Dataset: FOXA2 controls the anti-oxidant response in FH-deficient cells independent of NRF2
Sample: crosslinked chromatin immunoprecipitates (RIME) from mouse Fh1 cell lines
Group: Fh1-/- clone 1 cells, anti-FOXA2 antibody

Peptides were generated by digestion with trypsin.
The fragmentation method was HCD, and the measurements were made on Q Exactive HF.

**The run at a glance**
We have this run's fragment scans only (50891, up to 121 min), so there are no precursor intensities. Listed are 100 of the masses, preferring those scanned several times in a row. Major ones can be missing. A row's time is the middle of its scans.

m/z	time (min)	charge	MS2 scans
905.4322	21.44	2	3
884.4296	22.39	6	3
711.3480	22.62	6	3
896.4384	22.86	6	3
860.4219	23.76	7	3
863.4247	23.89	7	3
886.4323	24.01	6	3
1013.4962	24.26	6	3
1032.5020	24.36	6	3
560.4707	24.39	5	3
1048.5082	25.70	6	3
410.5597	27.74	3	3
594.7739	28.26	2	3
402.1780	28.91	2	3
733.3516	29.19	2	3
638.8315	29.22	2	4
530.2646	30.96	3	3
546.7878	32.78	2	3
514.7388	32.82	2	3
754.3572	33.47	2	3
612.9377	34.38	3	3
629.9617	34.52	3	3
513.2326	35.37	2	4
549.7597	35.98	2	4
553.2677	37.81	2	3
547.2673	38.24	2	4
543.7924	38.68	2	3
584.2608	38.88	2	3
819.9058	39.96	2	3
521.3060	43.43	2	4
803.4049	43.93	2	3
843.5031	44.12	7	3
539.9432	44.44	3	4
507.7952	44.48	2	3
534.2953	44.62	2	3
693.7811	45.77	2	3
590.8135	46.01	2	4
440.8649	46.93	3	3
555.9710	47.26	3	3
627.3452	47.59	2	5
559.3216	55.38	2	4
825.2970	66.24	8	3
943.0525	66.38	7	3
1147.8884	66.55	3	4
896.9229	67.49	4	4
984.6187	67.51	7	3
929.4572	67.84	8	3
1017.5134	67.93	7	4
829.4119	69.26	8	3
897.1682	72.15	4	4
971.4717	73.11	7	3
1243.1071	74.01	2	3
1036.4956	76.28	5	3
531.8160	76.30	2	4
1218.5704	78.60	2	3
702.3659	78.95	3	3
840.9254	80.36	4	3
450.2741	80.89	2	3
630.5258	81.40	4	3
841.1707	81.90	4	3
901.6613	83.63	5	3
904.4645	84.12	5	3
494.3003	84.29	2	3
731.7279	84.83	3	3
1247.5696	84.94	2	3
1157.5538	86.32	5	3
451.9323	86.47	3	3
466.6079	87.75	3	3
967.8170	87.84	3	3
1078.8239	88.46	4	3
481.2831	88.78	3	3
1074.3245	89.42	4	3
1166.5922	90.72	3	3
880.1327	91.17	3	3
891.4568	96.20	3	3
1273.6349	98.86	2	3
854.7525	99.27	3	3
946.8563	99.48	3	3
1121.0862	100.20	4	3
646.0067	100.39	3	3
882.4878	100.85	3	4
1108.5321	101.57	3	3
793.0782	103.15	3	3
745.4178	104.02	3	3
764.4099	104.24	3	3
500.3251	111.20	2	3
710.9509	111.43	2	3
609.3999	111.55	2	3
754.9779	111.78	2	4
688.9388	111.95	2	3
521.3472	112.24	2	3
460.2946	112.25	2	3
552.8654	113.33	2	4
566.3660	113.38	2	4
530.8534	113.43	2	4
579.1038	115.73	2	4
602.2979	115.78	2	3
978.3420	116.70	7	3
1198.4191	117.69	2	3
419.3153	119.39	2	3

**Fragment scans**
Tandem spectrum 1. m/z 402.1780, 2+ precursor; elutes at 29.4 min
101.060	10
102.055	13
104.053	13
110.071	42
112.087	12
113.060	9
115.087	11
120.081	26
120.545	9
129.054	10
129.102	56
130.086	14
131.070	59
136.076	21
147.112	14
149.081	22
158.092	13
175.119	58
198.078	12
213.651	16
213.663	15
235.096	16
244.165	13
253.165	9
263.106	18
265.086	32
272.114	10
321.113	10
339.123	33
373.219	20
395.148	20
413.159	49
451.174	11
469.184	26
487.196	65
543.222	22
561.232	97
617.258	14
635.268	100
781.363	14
Peaks accounted for:
- 175.119: y1
- 635.268: y5
- 413.159: b4
- 158.092: y1-17
- 617.258: y5-18
- 395.148: b4-18
- 102.055: Imm-E
- 112.087: Imm-R-17
ID: APEDSER, probability 90%
From: Chromodomain-helicase-DNA-binding protein 2 (Chd2, E9PZM4)

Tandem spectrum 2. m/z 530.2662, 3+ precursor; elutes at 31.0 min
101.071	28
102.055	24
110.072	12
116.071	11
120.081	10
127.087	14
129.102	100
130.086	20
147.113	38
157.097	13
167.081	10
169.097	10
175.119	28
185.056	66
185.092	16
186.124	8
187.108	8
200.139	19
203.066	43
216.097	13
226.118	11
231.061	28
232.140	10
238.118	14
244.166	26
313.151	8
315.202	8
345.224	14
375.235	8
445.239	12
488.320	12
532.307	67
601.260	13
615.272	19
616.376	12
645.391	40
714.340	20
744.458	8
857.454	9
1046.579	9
Peaks accounted for:
- 147.113: y1
- 532.307: y5
- 645.391: y6
- 744.458: y7
- 1046.579: y10
- 231.061: b2
- 129.102: y1-18
- 130.086: y1-17
- 203.066: a2
- 313.151: PSQ internal
- 615.272: PSQSTN internal
- 101.071: Imm-Q
- 102.055: Imm-E
ID: DDPSQSTNVLGEAKK, probability 90%
From: Immunoglobulin G-binding protein A (spa, P38507, Staphylococcus aureus), a common contaminant

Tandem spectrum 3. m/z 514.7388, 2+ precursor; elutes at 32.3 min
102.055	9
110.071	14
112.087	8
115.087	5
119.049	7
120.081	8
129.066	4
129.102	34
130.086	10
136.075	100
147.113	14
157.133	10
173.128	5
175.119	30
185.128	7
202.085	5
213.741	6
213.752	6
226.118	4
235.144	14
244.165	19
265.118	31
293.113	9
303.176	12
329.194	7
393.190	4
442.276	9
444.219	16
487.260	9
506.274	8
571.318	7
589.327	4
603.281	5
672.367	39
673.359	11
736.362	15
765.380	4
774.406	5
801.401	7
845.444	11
Peaks accounted for:
- 175.119: y1
- 393.190: y3
- 506.274: y4
- 736.362: y6
- 293.113: b2
- 329.194: y3-64
- 442.276: y4-64
- 571.318: y5-64
- 672.367: y6-64
- 265.118: a2
- 102.055: Imm-E
- 112.087: Imm-R-17
- 136.075: Imm-Y
ID: YETELAM[Oxidation]R, probability 95%
From: Keratin, type I cytoskeletal 18 (Krt18, P05784) (or a close relative)

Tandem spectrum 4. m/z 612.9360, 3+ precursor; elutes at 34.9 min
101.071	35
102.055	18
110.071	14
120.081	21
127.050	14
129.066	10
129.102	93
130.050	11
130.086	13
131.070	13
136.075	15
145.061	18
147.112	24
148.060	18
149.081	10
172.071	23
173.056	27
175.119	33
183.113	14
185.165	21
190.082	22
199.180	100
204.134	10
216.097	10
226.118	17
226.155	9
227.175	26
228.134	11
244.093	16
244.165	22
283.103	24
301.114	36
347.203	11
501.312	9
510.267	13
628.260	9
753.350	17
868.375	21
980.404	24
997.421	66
Peaks accounted for:
- 148.060: y1
- 628.260: y5
- 980.404: y8
- 173.056: b2
- 301.114: b3
- 130.050: y1-18
- 283.103: b3-18
- 145.061: a2
- 101.071: Imm-Q
- 102.055: Imm-E
- 110.071: Imm-H
ID: DGQVINETSQHHDDLE, probability 90%
From: Vimentin (Vim, P20152)

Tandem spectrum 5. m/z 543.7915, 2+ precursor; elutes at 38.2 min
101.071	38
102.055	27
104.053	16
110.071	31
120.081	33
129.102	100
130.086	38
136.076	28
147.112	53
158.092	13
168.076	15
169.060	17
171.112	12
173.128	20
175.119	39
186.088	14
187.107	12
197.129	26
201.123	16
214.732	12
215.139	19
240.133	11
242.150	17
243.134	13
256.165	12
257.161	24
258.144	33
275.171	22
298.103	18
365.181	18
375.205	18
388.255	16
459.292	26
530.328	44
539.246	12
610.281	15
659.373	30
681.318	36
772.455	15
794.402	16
Peaks accounted for:
- 147.112: y1
- 275.171: y2
- 388.255: y3
- 459.292: y4
- 530.328: y5
- 659.373: y6
- 772.455: y7
- 186.088: b2
- 129.102: y1-18
- 130.086: y1-17
- 257.161: y2-18
- 258.144: y2-17
- 168.076: b2-18
- 169.060: b2-17
- 298.103: b3-17
- 539.246: b5-18
- 610.281: b6-18
- 681.318: b7-18
- 794.402: b8-18
- 101.071: a1
- 158.092: a2
- 215.139: EL-28 internal
- 242.150: LQ internal
- 243.134: EL internal
- 256.165: AAL internal
- 102.055: Imm-E
ID: QGELEAALQK, probability 99%
From: Keratin, type II cytoskeletal 7 (Krt7, Q9DCV7) (or a close relative)

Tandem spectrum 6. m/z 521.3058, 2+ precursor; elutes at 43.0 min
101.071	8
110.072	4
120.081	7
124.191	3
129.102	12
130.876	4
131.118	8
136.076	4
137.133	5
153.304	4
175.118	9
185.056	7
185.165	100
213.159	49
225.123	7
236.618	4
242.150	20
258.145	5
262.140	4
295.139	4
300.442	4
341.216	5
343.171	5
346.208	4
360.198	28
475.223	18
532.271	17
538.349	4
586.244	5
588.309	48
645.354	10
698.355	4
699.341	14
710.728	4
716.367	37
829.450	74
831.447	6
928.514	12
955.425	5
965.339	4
Peaks accounted for:
- 175.118: y1
- 360.198: y3
- 475.223: y4
- 588.309: y5
- 716.367: y6
- 829.450: y7
- 928.514: y8
- 213.159: b2
- 343.171: y3-17
- 698.355: y6-18
- 699.341: y6-17
- 185.165: a2
- 242.150: LQ internal
- 341.216: VLQ internal
- 101.071: Imm-Q
ID: IVLQIDNAR, probability 99%
From: Keratin, type I cytoskeletal 19 (Krt19, P19001) (or a close relative)

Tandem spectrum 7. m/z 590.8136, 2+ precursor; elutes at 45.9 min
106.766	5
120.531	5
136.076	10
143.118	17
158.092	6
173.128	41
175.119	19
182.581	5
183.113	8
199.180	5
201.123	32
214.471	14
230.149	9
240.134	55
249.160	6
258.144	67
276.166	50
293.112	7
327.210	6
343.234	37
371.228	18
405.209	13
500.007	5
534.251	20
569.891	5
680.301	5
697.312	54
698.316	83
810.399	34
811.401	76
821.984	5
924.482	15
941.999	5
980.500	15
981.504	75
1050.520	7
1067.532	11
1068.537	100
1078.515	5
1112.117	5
Peaks accounted for:
- 175.119: y1
- 276.166: y2
- 405.209: y3
- 534.251: y4
- 697.312: y5
- 810.399: y6
- 980.500: y8
- 1067.532: y9
- 201.123: b2
- 258.144: b3
- 371.228: b4
- 158.092: y1-17
- 183.113: b2-18
- 240.134: b3-18
- 173.128: a2
- 230.149: a3
- 343.234: a4
- 293.112: YE internal
- 136.076: Imm-Y
ID: ISGLIYEETR, probability 99%
From: Histone H4 (H4c1, P62806)

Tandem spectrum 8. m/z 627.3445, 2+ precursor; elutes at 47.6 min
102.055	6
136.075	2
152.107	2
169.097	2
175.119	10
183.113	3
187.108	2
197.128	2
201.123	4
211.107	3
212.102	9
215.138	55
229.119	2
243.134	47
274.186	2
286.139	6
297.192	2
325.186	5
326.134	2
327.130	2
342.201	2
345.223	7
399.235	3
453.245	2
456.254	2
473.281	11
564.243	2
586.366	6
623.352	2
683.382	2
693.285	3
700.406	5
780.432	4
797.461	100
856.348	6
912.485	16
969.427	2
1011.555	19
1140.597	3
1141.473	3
Peaks accounted for:
- 175.119: y1
- 274.186: y2
- 345.223: y3
- 473.281: y4
- 586.366: y5
- 700.406: y6
- 797.461: y7
- 399.235: y7^2+
- 912.485: y8
- 1011.555: y9
- 1140.597: y10
- 243.134: b2
- 342.201: b3
- 456.254: y4-17
- 683.382: y6-17
- 780.432: y7-17
- 215.138: a2
- 201.123: EV-28 internal
- 211.107: EV-18 internal
- 212.102: PN internal
- 229.119: EV internal
- 325.186: PNI internal
- 327.130: DPN internal
- 453.245: PNIQ internal
- 623.352: PNIQAV internal
- 102.055: Imm-E
ID: LEVDPNIQAVR, probability 99%
From: Keratin, type II cytoskeletal 8 (Krt8, P11679) (or a close relative)

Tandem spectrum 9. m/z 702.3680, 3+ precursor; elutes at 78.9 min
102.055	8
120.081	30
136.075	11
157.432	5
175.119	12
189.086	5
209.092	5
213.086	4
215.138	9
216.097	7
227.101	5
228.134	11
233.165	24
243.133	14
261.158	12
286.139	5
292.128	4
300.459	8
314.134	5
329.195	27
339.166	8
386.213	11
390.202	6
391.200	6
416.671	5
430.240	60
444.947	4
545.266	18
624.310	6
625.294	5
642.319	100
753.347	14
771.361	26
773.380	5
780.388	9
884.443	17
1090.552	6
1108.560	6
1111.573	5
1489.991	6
Peaks accounted for:
- 175.119: y1
- 329.195: y3
- 430.240: y4
- 545.266: y5
- 642.319: y6
- 771.361: y7
- 884.443: y8
- 1111.573: y11
- 261.158: b2
- 390.202: b3
- 780.388: b6
- 1108.560: b10
- 624.310: y6-18
- 625.294: y6-17
- 753.347: y7-18
- 1090.552: b10-18
- 233.165: a2
- 209.092: EP-18 internal
- 213.086: PD internal
- 215.138: LT internal
- 216.097: TGG internal
- 227.101: EP internal
- 228.134: VQ internal
- 243.133: LE internal
- 292.128: QY internal
- 314.134: PDT internal
- 102.055: Imm-E
- 120.081: Imm-F
- 136.075: Imm-Y
ID: FLEVQYLTGGLIEPDTPGR, probability 99%
From: Plectin (Plec, Q9QXS1)

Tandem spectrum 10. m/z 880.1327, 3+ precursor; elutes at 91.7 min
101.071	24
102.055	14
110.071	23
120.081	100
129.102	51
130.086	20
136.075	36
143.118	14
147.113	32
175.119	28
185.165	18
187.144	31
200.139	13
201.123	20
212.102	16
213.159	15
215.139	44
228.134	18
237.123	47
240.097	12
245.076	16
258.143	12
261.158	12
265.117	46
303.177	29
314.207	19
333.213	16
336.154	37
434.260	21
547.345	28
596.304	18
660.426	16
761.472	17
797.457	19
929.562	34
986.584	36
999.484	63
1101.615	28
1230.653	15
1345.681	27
Peaks accounted for:
- 147.113: y1
- 333.213: y3
- 434.260: y4
- 547.345: y5
- 660.426: y6
- 761.472: y7
- 929.562: y9
- 986.584: y10
- 1101.615: y11
- 1230.653: y12
- 1345.681: y13
- 265.117: b2
- 336.154: b3
- 596.304: b5
- 129.102: y1-18
- 130.086: y1-17
- 237.123: a2
- 185.165: VL-28 internal
- 187.144: TI-28 internal
- 201.123: TV internal
- 213.159: VL internal
- 215.139: TI internal
- 245.076: DE internal
- 261.158: LF internal
- 314.207: TVL internal
- 102.055: Imm-E
- 120.081: Imm-F
- 136.075: Imm-Y
ID: TYALFIGDTVLVDEDGPATILTSVK, probability 99%
From: FACT complex subunit SPT16 (Supt16h, Q920B9)

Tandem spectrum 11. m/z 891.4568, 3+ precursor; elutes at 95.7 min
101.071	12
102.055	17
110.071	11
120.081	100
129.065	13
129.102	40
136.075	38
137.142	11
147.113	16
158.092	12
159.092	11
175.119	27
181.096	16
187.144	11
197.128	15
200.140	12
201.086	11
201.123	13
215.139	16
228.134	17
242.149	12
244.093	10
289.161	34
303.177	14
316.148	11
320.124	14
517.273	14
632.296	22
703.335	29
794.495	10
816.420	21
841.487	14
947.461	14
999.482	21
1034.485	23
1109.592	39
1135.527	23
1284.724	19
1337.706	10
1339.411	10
Peaks accounted for:
- 175.119: y1
- 289.161: y3
- 517.273: y5
- 632.296: y6
- 703.335: y7
- 816.420: y8
- 947.461: y9
- 1034.485: y10
- 1135.527: y11
- 794.495: b8
- 1109.592: b11
- 1337.706: b13
- 158.092: y1-17
- 316.148: SLD internal
- 102.055: Imm-E
ID: GIIRPGSLDAEIDSLTSMLADLDGGR, probability 90%
From: Thyroid receptor-interacting protein 6 (Trip6, Q9Z1Y4)

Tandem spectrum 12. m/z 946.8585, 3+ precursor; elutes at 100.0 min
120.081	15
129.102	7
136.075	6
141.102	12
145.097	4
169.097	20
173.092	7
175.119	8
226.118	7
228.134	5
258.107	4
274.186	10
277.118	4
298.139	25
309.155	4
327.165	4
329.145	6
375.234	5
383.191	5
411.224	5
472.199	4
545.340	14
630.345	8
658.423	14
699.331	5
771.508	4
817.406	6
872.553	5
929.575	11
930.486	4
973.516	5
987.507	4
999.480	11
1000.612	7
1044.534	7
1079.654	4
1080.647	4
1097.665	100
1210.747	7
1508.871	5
Peaks accounted for:
- 175.119: y1
- 274.186: y2
- 375.234: y3
- 545.340: y5
- 658.423: y6
- 771.508: y7
- 872.553: y8
- 929.575: y9
- 1000.612: y10
- 1097.665: y11
- 1210.747: y12
- 258.107: b2
- 329.145: b3
- 817.406: b7
- 930.486: b8
- 987.507: b9
- 1044.534: b10
- 1079.654: y11-18
- 1080.647: y11-17
- 141.102: PA-28 internal
- 169.097: PA internal
- 226.118: PAG internal
- 228.134: LGG internal
- 277.118: FE internal
- 298.139: PAE internal
- 327.165: PAGT internal
- 411.224: PAEI internal
- 120.081: Imm-F
ID: QEAVFELLGGISSPAEIPAGTILGLTVR, probability 99%
From: Processing of 1, ribonuclease P/MRP family, (S. cerevisiae) (Pop1, Q8K205)

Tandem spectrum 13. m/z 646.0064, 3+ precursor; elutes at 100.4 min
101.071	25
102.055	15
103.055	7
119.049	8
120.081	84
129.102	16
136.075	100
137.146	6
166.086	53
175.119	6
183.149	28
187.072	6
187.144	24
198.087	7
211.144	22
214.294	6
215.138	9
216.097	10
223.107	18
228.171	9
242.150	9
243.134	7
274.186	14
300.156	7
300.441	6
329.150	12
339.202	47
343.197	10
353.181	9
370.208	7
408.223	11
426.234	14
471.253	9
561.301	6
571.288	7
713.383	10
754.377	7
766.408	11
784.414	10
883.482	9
Peaks accounted for:
- 166.086: y1
- 329.150: y2
- 754.377: y6
- 215.138: b2
- 343.197: b3
- 471.253: b4
- 713.383: b6
- 784.414: b7
- 883.482: b8
- 766.408: b7-18
- 187.144: a2
- 183.149: PL-28 internal
- 187.072: GE internal
- 198.087: QS-18 internal
- 211.144: PL internal
- 216.097: QS internal
- 242.150: IQ internal
- 243.134: LE internal
- 300.156: EAV internal
- 339.202: PLQ internal
- 370.208: IQQ internal
- 426.234: PLQS internal
- 101.071: Imm-Q
- 102.055: Imm-E
- 120.081: Imm-F
- 136.075: Imm-Y
ID: TIQQLEAVLGEPLQSYF, probability 99%
From: HEAT repeat-containing protein 1 (Heatr1, G3X9B1)

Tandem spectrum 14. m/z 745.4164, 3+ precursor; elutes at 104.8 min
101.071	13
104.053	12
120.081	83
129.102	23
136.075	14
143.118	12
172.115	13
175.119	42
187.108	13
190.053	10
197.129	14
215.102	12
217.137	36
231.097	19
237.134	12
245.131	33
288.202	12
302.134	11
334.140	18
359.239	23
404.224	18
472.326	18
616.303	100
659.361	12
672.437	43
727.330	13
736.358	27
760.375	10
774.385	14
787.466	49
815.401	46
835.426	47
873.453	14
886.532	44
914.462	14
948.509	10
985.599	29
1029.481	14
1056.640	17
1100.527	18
Peaks accounted for:
- 175.119: y1
- 288.202: y2
- 359.239: y3
- 472.326: y4
- 672.437: y6
- 787.466: y7
- 886.532: y8
- 985.599: y9
- 1056.640: y10
- 237.134: b2
- 736.358: b7
- 835.426: b8
- 948.509: b9
- 302.134: TEA internal
ID: VHAELADVLTEAVVDSILAIR, probability 99%
From: T-complex protein 1 subunit zeta (Cct6a, P80317)

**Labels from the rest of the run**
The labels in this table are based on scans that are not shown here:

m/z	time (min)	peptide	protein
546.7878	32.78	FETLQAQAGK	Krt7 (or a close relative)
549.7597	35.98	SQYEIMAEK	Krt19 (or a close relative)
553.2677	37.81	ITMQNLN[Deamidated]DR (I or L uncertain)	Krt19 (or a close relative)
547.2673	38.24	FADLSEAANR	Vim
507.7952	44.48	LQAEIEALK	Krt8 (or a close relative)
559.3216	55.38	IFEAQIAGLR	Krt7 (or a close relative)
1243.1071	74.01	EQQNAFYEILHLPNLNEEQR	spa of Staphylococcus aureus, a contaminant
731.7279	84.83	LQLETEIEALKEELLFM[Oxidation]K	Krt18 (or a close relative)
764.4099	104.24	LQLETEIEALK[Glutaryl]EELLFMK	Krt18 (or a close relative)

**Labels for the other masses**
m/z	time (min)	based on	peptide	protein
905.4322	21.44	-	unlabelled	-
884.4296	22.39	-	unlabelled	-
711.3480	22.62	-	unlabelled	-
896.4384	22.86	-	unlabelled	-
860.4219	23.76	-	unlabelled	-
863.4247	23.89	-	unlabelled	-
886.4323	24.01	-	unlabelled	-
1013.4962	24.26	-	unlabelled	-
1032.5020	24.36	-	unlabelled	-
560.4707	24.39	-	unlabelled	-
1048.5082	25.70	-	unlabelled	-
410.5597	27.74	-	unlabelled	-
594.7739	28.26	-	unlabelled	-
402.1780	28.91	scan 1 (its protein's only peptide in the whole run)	APEDSER	Chd2 (rests on one peptide)
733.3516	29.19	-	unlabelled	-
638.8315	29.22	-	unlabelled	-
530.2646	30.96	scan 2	DDPSQSTNVLGEAKK	spa of Staphylococcus aureus, a contaminant
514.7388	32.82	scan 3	YETELAM[Oxidation]R	Krt18 (or a close relative)
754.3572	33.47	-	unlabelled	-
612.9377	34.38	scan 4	DGQVINETSQHHDDLE	Vim
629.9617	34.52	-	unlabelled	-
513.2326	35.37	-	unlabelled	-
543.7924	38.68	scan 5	QGELEAALQK	Krt7 (or a close relative)
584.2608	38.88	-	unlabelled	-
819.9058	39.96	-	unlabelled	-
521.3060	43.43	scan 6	IVLQIDNAR	Krt19 (or a close relative)
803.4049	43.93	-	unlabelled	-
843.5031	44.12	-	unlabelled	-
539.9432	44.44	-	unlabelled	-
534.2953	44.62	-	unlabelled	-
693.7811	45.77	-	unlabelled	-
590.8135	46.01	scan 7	ISGLIYEETR	H4c1
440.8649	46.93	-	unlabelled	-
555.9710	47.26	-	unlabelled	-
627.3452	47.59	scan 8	LEVDPNIQAVR	Krt8 (or a close relative)
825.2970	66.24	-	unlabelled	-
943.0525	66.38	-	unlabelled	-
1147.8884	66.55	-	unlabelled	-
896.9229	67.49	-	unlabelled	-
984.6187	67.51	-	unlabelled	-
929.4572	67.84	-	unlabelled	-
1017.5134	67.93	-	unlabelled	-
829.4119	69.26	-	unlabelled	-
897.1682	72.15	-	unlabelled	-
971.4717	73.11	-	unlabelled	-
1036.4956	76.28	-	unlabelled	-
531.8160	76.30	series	probably an ethoxylated polymer, one of a series 44.026 Da apart in neutral mass	-
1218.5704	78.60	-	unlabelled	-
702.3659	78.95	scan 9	FLEVQYLTGGLIEPDTPGR	Plec
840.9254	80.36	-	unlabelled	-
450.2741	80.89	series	probably an ethoxylated polymer, one of a series 44.026 Da apart in neutral mass	-
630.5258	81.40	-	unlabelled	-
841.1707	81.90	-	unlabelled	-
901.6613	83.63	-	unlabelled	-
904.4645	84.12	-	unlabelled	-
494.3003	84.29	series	probably an ethoxylated polymer, one of a series 44.026 Da apart in neutral mass	-
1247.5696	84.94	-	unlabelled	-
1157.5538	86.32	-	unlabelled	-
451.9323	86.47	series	probably an ethoxylated polymer, one of a series 44.026 Da apart in neutral mass	-
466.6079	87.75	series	probably an ethoxylated polymer, one of a series 44.026 Da apart in neutral mass	-
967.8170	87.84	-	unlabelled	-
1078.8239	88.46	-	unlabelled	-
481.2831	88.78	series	probably an ethoxylated polymer, one of a series 44.026 Da apart in neutral mass	-
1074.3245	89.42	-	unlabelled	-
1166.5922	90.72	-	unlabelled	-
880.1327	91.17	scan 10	TYALFIGDTVLVDEDGPATILTSVK	Supt16h
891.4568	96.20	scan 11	GIIRPGSLDAEIDSLTSMLADLDGGR	Trip6
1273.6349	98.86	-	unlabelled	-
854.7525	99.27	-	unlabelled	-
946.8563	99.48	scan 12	QEAVFELLGGISSPAEIPAGTILGLTVR	Pop1
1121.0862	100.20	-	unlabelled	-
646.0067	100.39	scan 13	TIQQLEAVLGEPLQSYF	Heatr1
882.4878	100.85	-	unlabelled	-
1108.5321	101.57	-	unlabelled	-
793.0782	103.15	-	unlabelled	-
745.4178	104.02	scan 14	VHAELADVLTEAVVDSILAIR	Cct6a
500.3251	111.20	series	probably an ethoxylated polymer, one of a series 44.026 Da apart in neutral mass	-
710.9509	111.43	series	probably an ethoxylated polymer, one of a series 44.026 Da apart in neutral mass	-
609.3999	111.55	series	probably an ethoxylated polymer, one of a series 44.026 Da apart in neutral mass	-
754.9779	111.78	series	probably an ethoxylated polymer, one of a series 44.026 Da apart in neutral mass	-
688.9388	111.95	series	probably an ethoxylated polymer, one of a series 44.026 Da apart in neutral mass	-
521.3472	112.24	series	probably an ethoxylated polymer, one of a series 44.026 Da apart in neutral mass	-
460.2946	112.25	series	probably an ethoxylated polymer, one of a series 44.026 Da apart in neutral mass	-
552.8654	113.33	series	probably an ethoxylated polymer, one of a series 44.026 Da apart in neutral mass	-
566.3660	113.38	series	probably an ethoxylated polymer, one of a series 44.026 Da apart in neutral mass	-
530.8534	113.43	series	probably an ethoxylated polymer, one of a series 44.026 Da apart in neutral mass	-
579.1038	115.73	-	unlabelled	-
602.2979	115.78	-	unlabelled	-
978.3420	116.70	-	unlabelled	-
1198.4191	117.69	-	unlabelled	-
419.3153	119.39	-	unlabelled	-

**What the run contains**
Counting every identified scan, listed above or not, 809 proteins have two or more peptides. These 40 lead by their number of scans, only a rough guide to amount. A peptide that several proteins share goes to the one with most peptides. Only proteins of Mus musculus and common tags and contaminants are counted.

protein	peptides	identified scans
Immunoglobulin G-binding protein A (spa, P38507, Staphylococcus aureus), a common contaminant	131	842
Keratin, type II cytoskeletal 8 (Krt8, P11679)	68	427
Keratin, type I cytoskeletal 19 (Krt19, P19001)	61	389
Plectin (Plec, Q9QXS1)	196	304
Keratin, type II cytoskeletal 7 (Krt7, Q9DCV7)	59	254
Keratin, type I cytoskeletal 18 (Krt18, P05784)	64	235
Vimentin (Vim, P20152)	51	232
Myb-binding protein 1A (Mybbp1a, Q7TPV4)	61	147
Nucleophosmin (Npm1, Q61937)	20	111
Nucleolin (Ncl, P09405)	31	75
Glyceraldehyde-3-phosphate dehydrogenase (Gapdh, P16858)	19	59
Protein RRP5 homolog (Pdcd11, Q6NS46)	42	54
Myosin-9 (Myh9, Q8VDD5)	44	51
Histone H4 (H4c1, P62806)	12	49
Cingulin (Cgn, P59242)	35	47
Keratin, type I cytoskeletal 10 (KRT10, P13645, Homo sapiens), a common contaminant	23	45
Probable ATP-dependent RNA helicase DDX5 (Ddx5, Q61656)	23	44
Heterogeneous nuclear ribonucleoproteins A2/B1 (Hnrnpa2b1, O88569)	20	42
Heterogeneous nuclear ribonucleoprotein K (Hnrnpk, P61979)	19	42
ATP-dependent RNA helicase A (Dhx9, O70133)	28	41
rRNA 2'-O-methyltransferase fibrillarin (Fbl, P35550)	17	41
Nucleolar RNA helicase 2 (Ddx21, Q9JIK5)	27	40
Pericentriolar material 1 protein (Pcm1, Q9R0L6)	32	39
Nucleolar protein 56 (Nop56, Q9D6Z1)	27	37
ATP-dependent RNA helicase DDX18 (Ddx18, Q8K363)	20	37
Keratin, type II cytoskeletal 1 (KRT1, P04264, Homo sapiens), a common contaminant	20	37
Albumin (ALB, P02769, Bos taurus), a common contaminant	16	37
Histone H2B type 1-F/J/L (H2bc7, P10853) (or a close relative)	11	37
Filamin-A (Flna, Q8BTM8)	33	35
Epiplakin (Eppk1, Q8R0W0)	29	34
AHNAK nucleoprotein (Ahnak, E9Q616)	31	33
Tubulin beta-5 chain (Tubb5, P99024)	20	33
Splicing factor, proline- and glutamine-rich (Sfpq, Q8VIJ6)	19	33
RNA cytidine acetyltransferase (Nat10, Q8K224)	24	31
ATP-dependent RNA helicase DDX54 (Ddx54, Q8K4L0)	16	31
28S rRNA (cytosine-C(5))-methyltransferase (Nop2, Q922K7)	22	29
Keratin, type I cytoskeletal 9 (KRT9, P35527, Homo sapiens), a common contaminant	16	29
Heat shock cognate 71 kDa protein (Hspa8, P63017)	22	28
Nucleolar protein 14 (Nop14, Q8R3N1)	22	28
Probable ATP-dependent RNA helicase DDX27 (Ddx27, Q921N6)	21	28